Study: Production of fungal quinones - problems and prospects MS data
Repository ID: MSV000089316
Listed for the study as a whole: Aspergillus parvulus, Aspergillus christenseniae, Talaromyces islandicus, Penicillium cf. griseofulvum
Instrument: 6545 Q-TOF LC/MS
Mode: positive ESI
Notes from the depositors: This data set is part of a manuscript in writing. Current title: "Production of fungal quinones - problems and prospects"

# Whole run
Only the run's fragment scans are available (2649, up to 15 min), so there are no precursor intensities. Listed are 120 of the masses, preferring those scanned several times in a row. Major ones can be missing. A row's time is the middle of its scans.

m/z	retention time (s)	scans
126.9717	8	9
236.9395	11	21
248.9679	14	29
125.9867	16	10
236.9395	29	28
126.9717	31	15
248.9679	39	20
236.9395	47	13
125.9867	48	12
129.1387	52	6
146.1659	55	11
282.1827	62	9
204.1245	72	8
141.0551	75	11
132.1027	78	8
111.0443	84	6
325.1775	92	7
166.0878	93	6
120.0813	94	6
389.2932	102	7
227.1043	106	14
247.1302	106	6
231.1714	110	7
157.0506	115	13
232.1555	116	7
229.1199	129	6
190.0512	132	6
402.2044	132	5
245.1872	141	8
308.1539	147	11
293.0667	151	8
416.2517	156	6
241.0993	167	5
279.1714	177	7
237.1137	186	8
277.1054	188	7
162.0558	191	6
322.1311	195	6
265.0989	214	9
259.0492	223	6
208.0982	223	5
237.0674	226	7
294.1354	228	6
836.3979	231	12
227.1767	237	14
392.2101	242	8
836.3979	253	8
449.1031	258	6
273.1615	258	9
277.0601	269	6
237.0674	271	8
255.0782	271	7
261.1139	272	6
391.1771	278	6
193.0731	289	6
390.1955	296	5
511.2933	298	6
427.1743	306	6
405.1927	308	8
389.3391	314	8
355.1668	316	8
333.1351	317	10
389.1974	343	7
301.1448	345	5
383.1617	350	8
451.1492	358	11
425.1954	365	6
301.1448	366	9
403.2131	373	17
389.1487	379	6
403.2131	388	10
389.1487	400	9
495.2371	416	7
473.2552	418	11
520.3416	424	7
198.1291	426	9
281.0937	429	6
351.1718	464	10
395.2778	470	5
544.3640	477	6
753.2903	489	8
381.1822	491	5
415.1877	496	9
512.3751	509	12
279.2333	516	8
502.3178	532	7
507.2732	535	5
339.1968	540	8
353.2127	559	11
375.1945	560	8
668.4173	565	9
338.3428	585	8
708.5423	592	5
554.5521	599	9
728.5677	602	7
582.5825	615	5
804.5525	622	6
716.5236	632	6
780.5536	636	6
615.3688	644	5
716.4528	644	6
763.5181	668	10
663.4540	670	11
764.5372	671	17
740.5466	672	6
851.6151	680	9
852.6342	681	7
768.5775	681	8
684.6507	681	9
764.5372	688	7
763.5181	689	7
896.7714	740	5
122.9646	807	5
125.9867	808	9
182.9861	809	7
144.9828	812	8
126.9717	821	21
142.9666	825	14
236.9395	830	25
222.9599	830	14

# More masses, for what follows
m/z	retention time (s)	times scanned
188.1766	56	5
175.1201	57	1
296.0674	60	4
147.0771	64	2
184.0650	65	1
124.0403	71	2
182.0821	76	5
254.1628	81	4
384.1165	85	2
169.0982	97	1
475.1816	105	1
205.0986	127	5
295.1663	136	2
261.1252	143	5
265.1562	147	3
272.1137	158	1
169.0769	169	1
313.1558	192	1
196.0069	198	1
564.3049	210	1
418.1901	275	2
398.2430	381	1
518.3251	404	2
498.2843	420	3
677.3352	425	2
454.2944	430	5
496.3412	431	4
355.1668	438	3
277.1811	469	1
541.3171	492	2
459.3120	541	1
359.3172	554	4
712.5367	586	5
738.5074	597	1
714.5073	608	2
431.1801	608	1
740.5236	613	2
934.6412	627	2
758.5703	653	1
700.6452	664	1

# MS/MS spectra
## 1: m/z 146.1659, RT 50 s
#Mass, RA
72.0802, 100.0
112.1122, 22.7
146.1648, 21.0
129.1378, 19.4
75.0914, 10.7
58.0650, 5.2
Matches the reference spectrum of spermidine. Formula C7H19N3, ion [M+H]+, structure NCCCCNCCCN.
Annotated peaks: 146.1648 C7H20N3+ (precursor); 129.1378 C7H17N2+ loss of NH3; 75.0914 C3H11N2+ loss of C4H9N; 72.0802 C4H10N+ loss of C3H10N2; 58.0650 C3H8N+ loss of C4H12N2

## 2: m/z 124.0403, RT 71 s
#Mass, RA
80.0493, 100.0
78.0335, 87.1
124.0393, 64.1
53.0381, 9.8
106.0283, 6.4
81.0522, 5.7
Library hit: nicotinic acid; C6H5NO2; [M+H]+; O=C(O)c1cccnc1. The isomer Isonicotinic acid (O=C(O)c1ccncc1) fits about as well.
Annotated peaks: 124.0393 C6H6NO2+ (precursor); 106.0283 C6H4NO+ loss of H2O; 80.0493 C5H6N+ loss of CO2; 78.0335 C5H4N+ loss of CH2O2; 53.0381 C4H5+ loss of C2HNO2

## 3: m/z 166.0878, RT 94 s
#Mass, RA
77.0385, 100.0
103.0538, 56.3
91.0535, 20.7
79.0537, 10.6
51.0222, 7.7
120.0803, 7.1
[M+H]+ of Phenylalanine (C9H11NO2); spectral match. NC(Cc1ccccc1)C(=O)O.
Annotated peaks: 120.0803 C8H10N+ phenylalanine immonium; 103.0538 C8H7+ loss of CH5NO2; 91.0535 C7H7+ benzyl/tropylium; 79.0537 C6H7+ loss of C3H5NO2; 77.0385 C6H5+ phenyl; 51.0222 C4H3+

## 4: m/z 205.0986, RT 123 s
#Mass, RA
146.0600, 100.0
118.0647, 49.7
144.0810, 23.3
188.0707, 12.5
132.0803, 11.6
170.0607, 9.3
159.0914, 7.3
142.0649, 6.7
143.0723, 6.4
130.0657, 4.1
Putatively Tryptophan (C11H12N2O2, [M+H]+): NC(Cc1c[nH]c2ccccc12)C(=O)O.
Annotated peaks: 188.0707 C11H10NO2+ loss of NH3; 170.0607 C11H8NO+ loss of H2O + NH3; 159.0914 C10H11N2+ tryptophan immonium; 146.0600 C9H8NO+ loss of C2H5NO; 144.0810 C10H10N+ loss of CH3NO2; 142.0649 C10H8N+ loss of CH5NO2; 132.0803 C9H10N+ loss of C2H3NO2; 130.0657 C9H8N+ indolylmethyl (quinolinium); 118.0647 C8H8N+ loss of C3H5NO2

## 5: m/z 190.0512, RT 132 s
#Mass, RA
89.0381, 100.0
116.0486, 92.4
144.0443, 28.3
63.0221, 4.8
Putatively Kynurenic acid (C10H7NO3, [M+H]+): O=C(O)c1cc(=O)c2ccccc2[nH]1.
Annotated peaks: 144.0443 C9H6NO+ loss of CH2O2; 116.0486 C8H6N+ loss of C2H2O3; 89.0381 C7H5+; 63.0221 C5H3+

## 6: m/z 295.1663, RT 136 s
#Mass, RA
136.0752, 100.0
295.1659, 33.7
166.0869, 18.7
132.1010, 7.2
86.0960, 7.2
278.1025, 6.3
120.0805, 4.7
Tentative: H-Tyr-Leu-OH (C15H22N2O4, [M+H]+), NC(Cc1ccc(O)cc1)C(=O)NC(CC(C)C)C(=O)O, or a close isomer.
Annotated peaks: 295.1659 C15H23N2O4+ (precursor); 166.0869 C9H12NO2+; 136.0752 C8H10NO+; 132.1010 C6H14NO2+; 120.0805 C8H10N+; 86.0960 C5H12N+

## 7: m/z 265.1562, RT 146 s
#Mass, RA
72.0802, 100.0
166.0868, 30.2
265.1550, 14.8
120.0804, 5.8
[M+H]+, C14H20N2O3, CC(C)C(N)C(=O)NC(Cc1ccccc1)C(=O)O, Valylphenylalanine [level 2].
Annotated peaks: 265.1550 C14H21N2O3+ (precursor); 166.0868 C9H12NO2+ loss of C5H9NO; 120.0804 C8H10N+ phenylalanine immonium; 72.0802 C4H10N+ valine immonium

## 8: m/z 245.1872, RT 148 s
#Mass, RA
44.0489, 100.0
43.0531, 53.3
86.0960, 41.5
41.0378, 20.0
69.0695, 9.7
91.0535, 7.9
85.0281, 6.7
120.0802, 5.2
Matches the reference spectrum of Leucylleucine. Formula C12H24N2O3, ion [M+H]+, structure C(CC(C)C)(N=C(O)C(N)CC(C)C)C(=O)O. Regioisomers cannot be ruled out by MS2.
Annotated peaks: 86.0960 C5H12N+; 69.0695 C5H9+; 44.0489 C2H6N+; 43.0531 C3H7+; 41.0378 C3H5+

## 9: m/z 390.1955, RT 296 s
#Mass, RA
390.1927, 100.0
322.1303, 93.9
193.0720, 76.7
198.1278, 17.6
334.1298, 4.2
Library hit: Roquefortine C; C22H23N5O2; [M+H]+; C=CC(C)(C)C12CC3C(=O)NC(=Cc4cnc[nH]4)C(=O)N3C1Nc1ccccc12.
Annotated peaks: 390.1927 C22H24N5O2+ (precursor); 334.1298 C18H16N5O2+ loss of C4H8; 322.1303 C17H16N5O2+ loss of C5H8; 198.1278 C14H16N+; 193.0720 C8H9N4O2+

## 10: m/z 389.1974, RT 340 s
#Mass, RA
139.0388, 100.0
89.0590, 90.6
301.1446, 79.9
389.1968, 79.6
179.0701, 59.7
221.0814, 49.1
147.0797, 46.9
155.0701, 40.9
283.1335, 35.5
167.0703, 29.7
C22H28O6, [M+H]+: 7-desmethylcitreoviridin or an isomer (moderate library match). COc1cc(=O)oc(C=CC=CC=CC=CC2(C)OC(C)C(C)(O)C2O)c1C.
Annotated peaks: 389.1968 C22H29O6+ (precursor); 301.1446 C18H21O4+ loss of C4H8O2; 283.1335 C18H19O3+; 221.0814 C12H13O4+; 179.0701 C10H11O3+; 167.0703 C9H11O3+; 155.0701 C8H11O3+; 147.0797 C10H11O+; 139.0388 C7H7O3+

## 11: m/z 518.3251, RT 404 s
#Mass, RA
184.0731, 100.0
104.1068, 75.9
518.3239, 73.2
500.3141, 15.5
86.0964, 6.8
LPC 18:3, C26H48NO7P, [M+H]+; lysophosphatidylcholine by its class-specific fragments.
Annotated peaks: 518.3239 C26H49NO7P+ (precursor); 500.3141 C26H47NO6P+ loss of H2O; 184.0731 C5H15NO4P+; 104.1068 C5H14NO+; 86.0964 C5H12N+

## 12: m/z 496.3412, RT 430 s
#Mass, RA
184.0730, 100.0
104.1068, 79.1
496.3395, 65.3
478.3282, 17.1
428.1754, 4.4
Level 3: LPC 16:0 | C24H50NO7P | [M+H]+. Branching and the place of the chain on the backbone are not determined.
Annotated peaks: 496.3395 C24H51NO7P+ (precursor); 478.3282 C24H49NO6P+ loss of H2O; 184.0730 C5H15NO4P+; 104.1068 C5H14NO+

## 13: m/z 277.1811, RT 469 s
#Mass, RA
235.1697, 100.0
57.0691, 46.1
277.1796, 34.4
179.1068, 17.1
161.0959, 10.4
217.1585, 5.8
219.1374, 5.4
[M+H]+ of C17H24O3; a weak lead is (2,6-ditert-butyl-4-formylphenyl) acetate, CC(=O)Oc1c(C(C)(C)C)cc(C=O)cc1C(C)(C)C or something close to it. (p = 0.50).
Annotated peaks: 277.1796 C17H25O3+ (precursor); 235.1697 C15H23O2+ loss of C2H2O; 219.1374 C14H19O2+ loss of C3H6O; 217.1585 C15H21O+ loss of C2H4O2; 179.1068 C11H15O2+ loss of C6H10O; 161.0959 C11H13O+; 57.0691 C4H9+
Candidates for C17H24O3 [M+H]+, with the chance of each: (2,6-ditert-butyl-4-formylphenyl) acetate, CC(=O)Oc1c(C(C)(C)C)cc(C=O)cc1C(C)(C)C, p=0.38; (2,4-ditert-butyl-6-formylphenyl) acetate, CC(=O)Oc1c(C=O)cc(C(C)(C)C)cc1C(C)(C)C, p=0.05; (3,6-ditert-butyl-2-formylphenyl) acetate, CC(=O)Oc1c(C(C)(C)C)ccc(C(C)(C)C)c1C=O, p=0.03; CC(=O)OC=C1C=C(C(C)(C)C)C(=O)C(C(C)(C)C)=C1, p=0.03; none of these, p=0.51

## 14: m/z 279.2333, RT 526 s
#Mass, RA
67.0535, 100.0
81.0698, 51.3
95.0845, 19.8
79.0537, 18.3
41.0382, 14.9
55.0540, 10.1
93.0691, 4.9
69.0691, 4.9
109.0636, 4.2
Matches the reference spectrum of FA 18:3: C18H30O2, ion [M+H]+.
Annotated peaks: 95.0845 C7H11+; 93.0691 C7H9+; 81.0698 C6H9+; 79.0537 C6H7+; 69.0691 C5H9+; 67.0535 C5H7+; 55.0540 C4H7+

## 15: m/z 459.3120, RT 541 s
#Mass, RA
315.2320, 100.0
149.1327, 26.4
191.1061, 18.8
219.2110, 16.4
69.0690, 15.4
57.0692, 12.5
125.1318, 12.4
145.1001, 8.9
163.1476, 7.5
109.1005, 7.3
[M+H]+ of C28H42O5; a weak lead is Chaxine B, CC(C)C(C)C=CC(C)C1CCC2C(=CC(=O)OC3(C)CCC(O)CC3=O)C(=O)CCC21C or something close to it. (p = 0.50).
Annotated peaks: 315.2320 C21H31O2+; 219.2110 C16H27+; 191.1061 C12H15O2+; 163.1476 C12H19+; 149.1327 C11H17+; 145.1001 C11H13+; 125.1318 C9H17+; 109.1005 C8H13+; 69.0690 C5H9+; 57.0692 C4H9+
Candidates for C28H42O5 [M+H]+, with the chance of each: Chaxine B, CC(C)C(C)C=CC(C)C1CCC2C(=CC(=O)OC3(C)CCC(O)CC3=O)C(=O)CCC21C, p=0.41; CC(C)C(C)C=CC(C)C1CCC2C(=CC(=O)OC3CCC(C)(O)C(=O)C3)C(=O)CCC21C, p=0.16; none of these, p=0.43

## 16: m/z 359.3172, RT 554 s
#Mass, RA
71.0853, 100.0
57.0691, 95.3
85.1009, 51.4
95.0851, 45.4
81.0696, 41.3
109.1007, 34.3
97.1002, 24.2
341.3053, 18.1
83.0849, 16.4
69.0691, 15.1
Lipid MG 18:0 (C21H42O4, [M+H]+), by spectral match.
Annotated peaks: 341.3053 C21H41O3+ loss of H2O; 109.1007 C8H13+; 97.1002 C7H13+; 95.0851 C7H11+; 85.1009 C6H13+; 83.0849 C6H11+; 81.0696 C6H9+; 71.0853 C5H11+; 69.0691 C5H9+; 57.0691 C4H9+

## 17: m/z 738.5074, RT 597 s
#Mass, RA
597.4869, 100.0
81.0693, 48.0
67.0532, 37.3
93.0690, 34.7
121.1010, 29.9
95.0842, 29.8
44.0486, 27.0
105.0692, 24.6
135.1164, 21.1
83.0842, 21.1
Lipid: PE 36:5 (C41H72NO8P, [M+H]+). Sum composition; the individual chains are not resolved.
Annotated peaks: 597.4869 C39H65O4+; 135.1164 C10H15+; 121.1010 C9H13+; 105.0692 C8H9+; 95.0842 C7H11+; 93.0690 C7H9+; 81.0693 C6H9+; 67.0532 C5H7+; 44.0486 C2H6N+

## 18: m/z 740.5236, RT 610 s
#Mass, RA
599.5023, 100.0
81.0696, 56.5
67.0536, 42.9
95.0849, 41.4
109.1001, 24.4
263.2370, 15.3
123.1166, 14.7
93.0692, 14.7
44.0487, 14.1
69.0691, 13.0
[M+H]+ of PE 36:4, C41H74NO8P (rule-based lipid annotation).
Annotated peaks: 599.5023 C39H67O4+; 263.2370 C18H31O+; 123.1166 C9H15+; 109.1001 C8H13+; 95.0849 C7H11+; 93.0692 C7H9+; 81.0696 C6H9+; 69.0691 C5H9+; 67.0536 C5H7+; 44.0487 C2H6N+

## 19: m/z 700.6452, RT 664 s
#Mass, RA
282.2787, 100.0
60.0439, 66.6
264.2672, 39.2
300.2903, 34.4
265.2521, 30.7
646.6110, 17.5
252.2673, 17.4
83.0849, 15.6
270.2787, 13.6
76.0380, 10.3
A weak lead: Cer 42:0;O5, C42H85NO6, [M+H]+. (p = 0.78).
Annotated peaks: 646.6110 C42H80NO3+ loss of 3 H2O; 300.2903 C18H38NO2+; 282.2787 C18H36NO+; 270.2787 C17H36NO+; 265.2521 C18H33O+; 264.2672 C18H34N+; 252.2673 C17H34N+; 83.0849 C6H11+; 60.0439 C2H6NO+

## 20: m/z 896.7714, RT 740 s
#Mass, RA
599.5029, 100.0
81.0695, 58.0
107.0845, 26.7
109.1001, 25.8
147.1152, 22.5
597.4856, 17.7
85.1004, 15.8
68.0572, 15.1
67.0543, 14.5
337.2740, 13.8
Level 3: TG 54:6 | C57H98O6 | [M+NH4]+. Only the total of carbons and double bonds is known.
Annotated peaks: 599.5029 C39H67O4+; 597.4856 C39H65O4+; 337.2740 C21H37O3+; 109.1001 C8H13+; 107.0845 C8H11+; 85.1004 C6H13+; 81.0695 C6H9+; 67.0543 C5H7+

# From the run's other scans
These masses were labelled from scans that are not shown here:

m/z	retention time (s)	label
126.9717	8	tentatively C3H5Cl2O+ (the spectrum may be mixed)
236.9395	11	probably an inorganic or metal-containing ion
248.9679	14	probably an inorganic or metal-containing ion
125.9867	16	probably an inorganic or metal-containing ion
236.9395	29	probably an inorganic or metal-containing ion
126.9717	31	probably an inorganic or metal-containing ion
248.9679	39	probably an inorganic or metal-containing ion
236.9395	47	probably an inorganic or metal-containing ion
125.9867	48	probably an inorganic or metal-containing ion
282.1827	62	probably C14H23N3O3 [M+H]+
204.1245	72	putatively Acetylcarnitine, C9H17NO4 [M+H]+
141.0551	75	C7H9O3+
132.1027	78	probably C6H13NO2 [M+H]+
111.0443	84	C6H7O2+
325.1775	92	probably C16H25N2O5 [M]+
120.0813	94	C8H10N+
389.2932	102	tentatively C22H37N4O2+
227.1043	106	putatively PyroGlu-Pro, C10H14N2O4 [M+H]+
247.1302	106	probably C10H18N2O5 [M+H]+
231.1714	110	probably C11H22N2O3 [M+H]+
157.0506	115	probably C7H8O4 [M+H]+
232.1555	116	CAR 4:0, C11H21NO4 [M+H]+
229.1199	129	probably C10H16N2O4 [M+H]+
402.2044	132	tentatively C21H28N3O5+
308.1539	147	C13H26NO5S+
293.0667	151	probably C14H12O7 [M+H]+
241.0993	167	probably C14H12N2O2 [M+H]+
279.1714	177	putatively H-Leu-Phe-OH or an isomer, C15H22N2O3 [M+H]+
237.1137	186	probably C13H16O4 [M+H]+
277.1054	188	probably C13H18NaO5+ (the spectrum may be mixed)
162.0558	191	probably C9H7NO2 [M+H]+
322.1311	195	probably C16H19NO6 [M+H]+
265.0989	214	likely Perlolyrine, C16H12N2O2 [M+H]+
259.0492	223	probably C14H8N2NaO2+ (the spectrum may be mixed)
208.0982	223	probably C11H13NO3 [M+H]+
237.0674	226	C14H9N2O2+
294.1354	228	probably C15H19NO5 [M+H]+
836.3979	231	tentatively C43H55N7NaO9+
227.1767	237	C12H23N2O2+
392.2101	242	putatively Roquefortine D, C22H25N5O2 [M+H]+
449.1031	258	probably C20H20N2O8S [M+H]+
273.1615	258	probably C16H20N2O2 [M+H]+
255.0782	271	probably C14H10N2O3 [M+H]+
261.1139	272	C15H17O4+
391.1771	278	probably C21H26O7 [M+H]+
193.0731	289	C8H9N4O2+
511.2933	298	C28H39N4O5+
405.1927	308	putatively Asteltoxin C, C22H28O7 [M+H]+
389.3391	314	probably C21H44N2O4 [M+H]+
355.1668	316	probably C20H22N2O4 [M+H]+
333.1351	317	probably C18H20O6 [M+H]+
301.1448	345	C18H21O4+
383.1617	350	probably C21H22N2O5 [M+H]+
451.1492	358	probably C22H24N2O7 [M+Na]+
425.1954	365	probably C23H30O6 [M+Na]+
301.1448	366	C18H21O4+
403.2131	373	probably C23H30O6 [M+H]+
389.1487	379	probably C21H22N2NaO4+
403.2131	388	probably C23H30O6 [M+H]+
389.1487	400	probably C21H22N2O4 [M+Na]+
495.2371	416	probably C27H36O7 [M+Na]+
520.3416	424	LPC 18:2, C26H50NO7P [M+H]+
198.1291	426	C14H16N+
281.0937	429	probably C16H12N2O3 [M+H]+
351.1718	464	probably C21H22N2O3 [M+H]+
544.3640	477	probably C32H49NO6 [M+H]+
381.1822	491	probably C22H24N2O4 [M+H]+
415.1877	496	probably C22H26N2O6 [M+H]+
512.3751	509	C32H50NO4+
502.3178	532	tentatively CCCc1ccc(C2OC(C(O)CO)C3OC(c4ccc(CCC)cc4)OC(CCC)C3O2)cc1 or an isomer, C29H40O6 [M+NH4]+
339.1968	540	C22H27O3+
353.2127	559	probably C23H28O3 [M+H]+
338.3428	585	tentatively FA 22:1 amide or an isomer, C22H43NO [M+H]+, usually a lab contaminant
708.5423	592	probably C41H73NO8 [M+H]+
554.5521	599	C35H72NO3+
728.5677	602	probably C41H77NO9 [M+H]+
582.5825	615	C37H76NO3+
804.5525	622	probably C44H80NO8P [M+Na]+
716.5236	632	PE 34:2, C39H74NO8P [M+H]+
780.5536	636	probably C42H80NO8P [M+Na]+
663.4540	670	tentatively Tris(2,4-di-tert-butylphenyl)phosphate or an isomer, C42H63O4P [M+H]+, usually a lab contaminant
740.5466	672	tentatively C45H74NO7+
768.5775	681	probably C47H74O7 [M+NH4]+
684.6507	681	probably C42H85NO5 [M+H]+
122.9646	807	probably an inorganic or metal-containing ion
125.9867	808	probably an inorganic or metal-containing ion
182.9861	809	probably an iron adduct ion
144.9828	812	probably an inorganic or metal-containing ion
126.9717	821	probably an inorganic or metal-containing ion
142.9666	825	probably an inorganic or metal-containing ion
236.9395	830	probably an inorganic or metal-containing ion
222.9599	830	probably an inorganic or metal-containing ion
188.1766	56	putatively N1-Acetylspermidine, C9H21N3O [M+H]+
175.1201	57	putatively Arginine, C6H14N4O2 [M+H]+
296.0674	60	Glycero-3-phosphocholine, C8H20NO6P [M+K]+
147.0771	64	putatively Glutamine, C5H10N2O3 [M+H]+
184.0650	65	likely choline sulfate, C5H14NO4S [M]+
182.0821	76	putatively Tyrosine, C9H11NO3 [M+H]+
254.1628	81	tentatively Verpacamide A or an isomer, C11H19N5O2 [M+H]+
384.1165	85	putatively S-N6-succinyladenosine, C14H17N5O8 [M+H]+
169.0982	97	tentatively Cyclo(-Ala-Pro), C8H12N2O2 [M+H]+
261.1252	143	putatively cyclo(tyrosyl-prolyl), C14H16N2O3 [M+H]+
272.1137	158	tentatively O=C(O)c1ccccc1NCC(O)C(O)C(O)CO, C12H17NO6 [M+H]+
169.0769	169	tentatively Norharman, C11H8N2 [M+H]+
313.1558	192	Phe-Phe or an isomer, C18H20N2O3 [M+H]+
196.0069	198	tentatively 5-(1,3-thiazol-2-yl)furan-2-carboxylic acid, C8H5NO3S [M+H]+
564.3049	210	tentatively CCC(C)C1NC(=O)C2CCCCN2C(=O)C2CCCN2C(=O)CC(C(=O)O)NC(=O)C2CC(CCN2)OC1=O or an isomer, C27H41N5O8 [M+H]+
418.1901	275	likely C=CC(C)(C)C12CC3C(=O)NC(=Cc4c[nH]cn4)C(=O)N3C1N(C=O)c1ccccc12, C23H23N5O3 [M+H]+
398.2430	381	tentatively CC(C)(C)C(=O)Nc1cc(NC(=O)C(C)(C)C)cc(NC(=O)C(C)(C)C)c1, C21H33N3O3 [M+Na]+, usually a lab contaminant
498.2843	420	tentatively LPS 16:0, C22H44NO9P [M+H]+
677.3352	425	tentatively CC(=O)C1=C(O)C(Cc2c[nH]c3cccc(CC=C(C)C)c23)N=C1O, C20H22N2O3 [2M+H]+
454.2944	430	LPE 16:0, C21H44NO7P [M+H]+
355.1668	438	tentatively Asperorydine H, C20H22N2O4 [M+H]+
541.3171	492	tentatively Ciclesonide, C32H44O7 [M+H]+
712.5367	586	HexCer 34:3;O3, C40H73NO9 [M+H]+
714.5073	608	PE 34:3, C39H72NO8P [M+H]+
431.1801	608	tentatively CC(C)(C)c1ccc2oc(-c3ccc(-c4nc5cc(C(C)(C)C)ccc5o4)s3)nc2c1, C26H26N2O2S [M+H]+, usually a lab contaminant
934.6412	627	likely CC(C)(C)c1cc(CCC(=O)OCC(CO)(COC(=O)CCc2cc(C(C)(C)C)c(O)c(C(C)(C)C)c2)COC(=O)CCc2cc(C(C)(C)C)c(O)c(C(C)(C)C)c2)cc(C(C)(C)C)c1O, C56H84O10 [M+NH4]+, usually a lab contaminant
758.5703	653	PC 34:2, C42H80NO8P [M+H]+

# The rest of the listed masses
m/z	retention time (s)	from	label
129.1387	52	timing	probably [M+H-NH3]+ of the molecule that gives 146.1659 (putatively spermidine)
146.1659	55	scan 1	putatively spermidine, C7H19N3 [M+H]+
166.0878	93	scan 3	putatively Phenylalanine, C9H11NO2 [M+H]+
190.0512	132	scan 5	putatively Kynurenic acid, C10H7NO3 [M+H]+
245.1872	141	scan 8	putatively Leucylleucine or an isomer, C12H24N2O3 [M+H]+
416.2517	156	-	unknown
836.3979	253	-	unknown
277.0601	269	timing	probably [M+Na]+ of the molecule that gives 255.0782 (C14H10N2O3)
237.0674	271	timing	probably [M+H-H2O]+ of the molecule that gives 255.0782 (C14H10N2O3)
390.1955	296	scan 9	putatively Roquefortine C, C22H23N5O2 [M+H]+
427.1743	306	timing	probably [M+Na]+ of the molecule that gives 405.1927 (putatively Asteltoxin C)
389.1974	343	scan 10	tentatively 7-desmethylcitreoviridin or an isomer, C22H28O6 [M+H]+
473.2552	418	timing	probably [M+H]+ of the molecule that gives 495.2371 (C27H36O7)
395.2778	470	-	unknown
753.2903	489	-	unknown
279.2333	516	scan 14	putatively FA 18:3, C18H30O2 [M+H]+
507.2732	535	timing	probably [M+Na]+ of the molecule that gives 502.3178 (C29H40O6)
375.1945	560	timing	probably [M+Na]+ of the molecule that gives 353.2127 (C23H28O3)
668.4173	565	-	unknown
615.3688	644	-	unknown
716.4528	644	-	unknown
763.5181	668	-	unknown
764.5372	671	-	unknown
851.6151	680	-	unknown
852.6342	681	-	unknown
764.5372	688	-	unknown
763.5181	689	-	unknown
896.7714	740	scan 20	TG 54:6, C57H98O6 [M+NH4]+
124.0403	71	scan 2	putatively nicotinic acid or an isomer, C6H5NO2 [M+H]+
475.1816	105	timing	probably [2M+Na]+ of the molecule that gives 227.1043 (putatively PyroGlu-Pro)
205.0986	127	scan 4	putatively Tryptophan, C11H12N2O2 [M+H]+
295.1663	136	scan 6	tentatively H-Tyr-Leu-OH or an isomer, C15H22N2O4 [M+H]+
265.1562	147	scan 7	putatively Valylphenylalanine, C14H20N2O3 [M+H]+
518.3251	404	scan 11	LPC 18:3, C26H48NO7P [M+H]+
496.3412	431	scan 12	LPC 16:0, C24H50NO7P [M+H]+
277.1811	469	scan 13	tentatively (2,6-ditert-butyl-4-formylphenyl) acetate or an isomer, C17H24O3 [M+H]+, usually a lab contaminant
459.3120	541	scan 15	tentatively Chaxine B or an isomer, C28H42O5 [M+H]+
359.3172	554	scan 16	putatively MG 18:0, C21H42O4 [M+H]+
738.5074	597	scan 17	PE 36:5, C41H72NO8P [M+H]+
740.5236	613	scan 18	PE 36:4, C41H74NO8P [M+H]+
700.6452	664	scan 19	tentatively Cer 42:0;O5, C42H85NO6 [M+H]+

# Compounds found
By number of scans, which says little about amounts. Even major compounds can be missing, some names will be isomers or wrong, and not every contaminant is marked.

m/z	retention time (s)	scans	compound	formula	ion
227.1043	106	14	putatively PyroGlu-Pro	C10H14N2O4	[M+H]+
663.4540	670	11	tentatively Tris(2,4-di-tert-butylphenyl)phosphate or an isomer, usually a lab contaminant	C42H63O4P	[M+H]+
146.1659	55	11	putatively spermidine	C7H19N3	[M+H]+
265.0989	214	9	likely Perlolyrine	C16H12N2O2	[M+H]+
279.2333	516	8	putatively FA 18:3	C18H30O2	[M+H]+
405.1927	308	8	putatively Asteltoxin C	C22H28O7	[M+H]+
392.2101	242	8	putatively Roquefortine D	C22H25N5O2	[M+H]+
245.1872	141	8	putatively Leucylleucine or an isomer	C12H24N2O3	[M+H]+
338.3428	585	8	tentatively FA 22:1 amide or an isomer, usually a lab contaminant	C22H43NO	[M+H]+
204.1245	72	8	putatively Acetylcarnitine	C9H17NO4	[M+H]+
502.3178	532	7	tentatively CCCc1ccc(C2OC(C(O)CO)C3OC(c4ccc(CCC)cc4)OC(CCC)C3O2)cc1 or an isomer	C29H40O6	[M+NH4]+
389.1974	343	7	tentatively 7-desmethylcitreoviridin or an isomer	C22H28O6	[M+H]+
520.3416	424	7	LPC 18:2	C26H50NO7P	[M+H]+
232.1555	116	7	CAR 4:0	C11H21NO4	[M+H]+
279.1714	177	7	putatively H-Leu-Phe-OH or an isomer	C15H22N2O3	[M+H]+
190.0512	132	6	putatively Kynurenic acid	C10H7NO3	[M+H]+
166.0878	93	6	putatively Phenylalanine	C9H11NO2	[M+H]+
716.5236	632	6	PE 34:2	C39H74NO8P	[M+H]+
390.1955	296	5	putatively Roquefortine C	C22H23N5O2	[M+H]+
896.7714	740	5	TG 54:6	C57H98O6	[M+NH4]+
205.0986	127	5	putatively Tryptophan	C11H12N2O2	[M+H]+
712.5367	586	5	HexCer 34:3;O3	C40H73NO9	[M+H]+
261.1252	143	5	putatively cyclo(tyrosyl-prolyl)	C14H16N2O3	[M+H]+
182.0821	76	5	putatively Tyrosine	C9H11NO3	[M+H]+
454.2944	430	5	LPE 16:0	C21H44NO7P	[M+H]+
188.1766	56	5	putatively N1-Acetylspermidine	C9H21N3O	[M+H]+
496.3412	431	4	LPC 16:0	C24H50NO7P	[M+H]+
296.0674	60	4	Glycero-3-phosphocholine	C8H20NO6P	[M+K]+
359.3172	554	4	putatively MG 18:0	C21H42O4	[M+H]+
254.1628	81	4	tentatively Verpacamide A or an isomer	C11H19N5O2	[M+H]+
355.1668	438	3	tentatively Asperorydine H	C20H22N2O4	[M+H]+
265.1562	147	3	putatively Valylphenylalanine	C14H20N2O3	[M+H]+
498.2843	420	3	tentatively LPS 16:0	C22H44NO9P	[M+H]+
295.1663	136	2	tentatively H-Tyr-Leu-OH or an isomer	C15H22N2O4	[M+H]+
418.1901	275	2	likely C=CC(C)(C)C12CC3C(=O)NC(=Cc4c[nH]cn4)C(=O)N3C1N(C=O)c1ccccc12	C23H23N5O3	[M+H]+
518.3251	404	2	LPC 18:3	C26H48NO7P	[M+H]+
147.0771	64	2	putatively Glutamine	C5H10N2O3	[M+H]+
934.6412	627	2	likely CC(C)(C)c1cc(CCC(=O)OCC(CO)(COC(=O)CCc2cc(C(C)(C)C)c(O)c(C(C)(C)C)c2)COC(=O)CCc2cc(C(C)(C)C)c(O)c(C(C)(C)C)c2)cc(C(C)(C)C)c1O, usually a lab contaminant	C56H84O10	[M+NH4]+
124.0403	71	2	putatively nicotinic acid or an isomer	C6H5NO2	[M+H]+
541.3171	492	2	tentatively Ciclesonide	C32H44O7	[M+H]+
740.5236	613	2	PE 36:4	C41H74NO8P	[M+H]+
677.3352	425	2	tentatively CC(=O)C1=C(O)C(Cc2c[nH]c3cccc(CC=C(C)C)c23)N=C1O	C20H22N2O3	[2M+H]+
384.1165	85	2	putatively S-N6-succinyladenosine	C14H17N5O8	[M+H]+
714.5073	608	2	PE 34:3	C39H72NO8P	[M+H]+
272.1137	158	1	tentatively O=C(O)c1ccccc1NCC(O)C(O)C(O)CO	C12H17NO6	[M+H]+
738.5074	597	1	PE 36:5	C41H72NO8P	[M+H]+
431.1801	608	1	tentatively CC(C)(C)c1ccc2oc(-c3ccc(-c4nc5cc(C(C)(C)C)ccc5o4)s3)nc2c1, usually a lab contaminant	C26H26N2O2S	[M+H]+
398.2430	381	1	tentatively CC(C)(C)C(=O)Nc1cc(NC(=O)C(C)(C)C)cc(NC(=O)C(C)(C)C)c1, usually a lab contaminant	C21H33N3O3	[M+Na]+
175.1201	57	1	putatively Arginine	C6H14N4O2	[M+H]+
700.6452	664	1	tentatively Cer 42:0;O5	C42H85NO6	[M+H]+
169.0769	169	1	tentatively Norharman	C11H8N2	[M+H]+
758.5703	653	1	PC 34:2	C42H80NO8P	[M+H]+
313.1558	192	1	Phe-Phe or an isomer	C18H20N2O3	[M+H]+
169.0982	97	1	tentatively Cyclo(-Ala-Pro)	C8H12N2O2	[M+H]+
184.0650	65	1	likely choline sulfate	C5H14NO4S	[M]+
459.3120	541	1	tentatively Chaxine B or an isomer	C28H42O5	[M+H]+
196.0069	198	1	tentatively 5-(1,3-thiazol-2-yl)furan-2-carboxylic acid	C8H5NO3S	[M+H]+
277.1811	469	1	tentatively (2,6-ditert-butyl-4-formylphenyl) acetate or an isomer, usually a lab contaminant	C17H24O3	[M+H]+
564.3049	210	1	tentatively CCC(C)C1NC(=O)C2CCCCN2C(=O)C2CCCN2C(=O)CC(C(=O)O)NC(=O)C2CC(CCN2)OC1=O or an isomer	C27H41N5O8	[M+H]+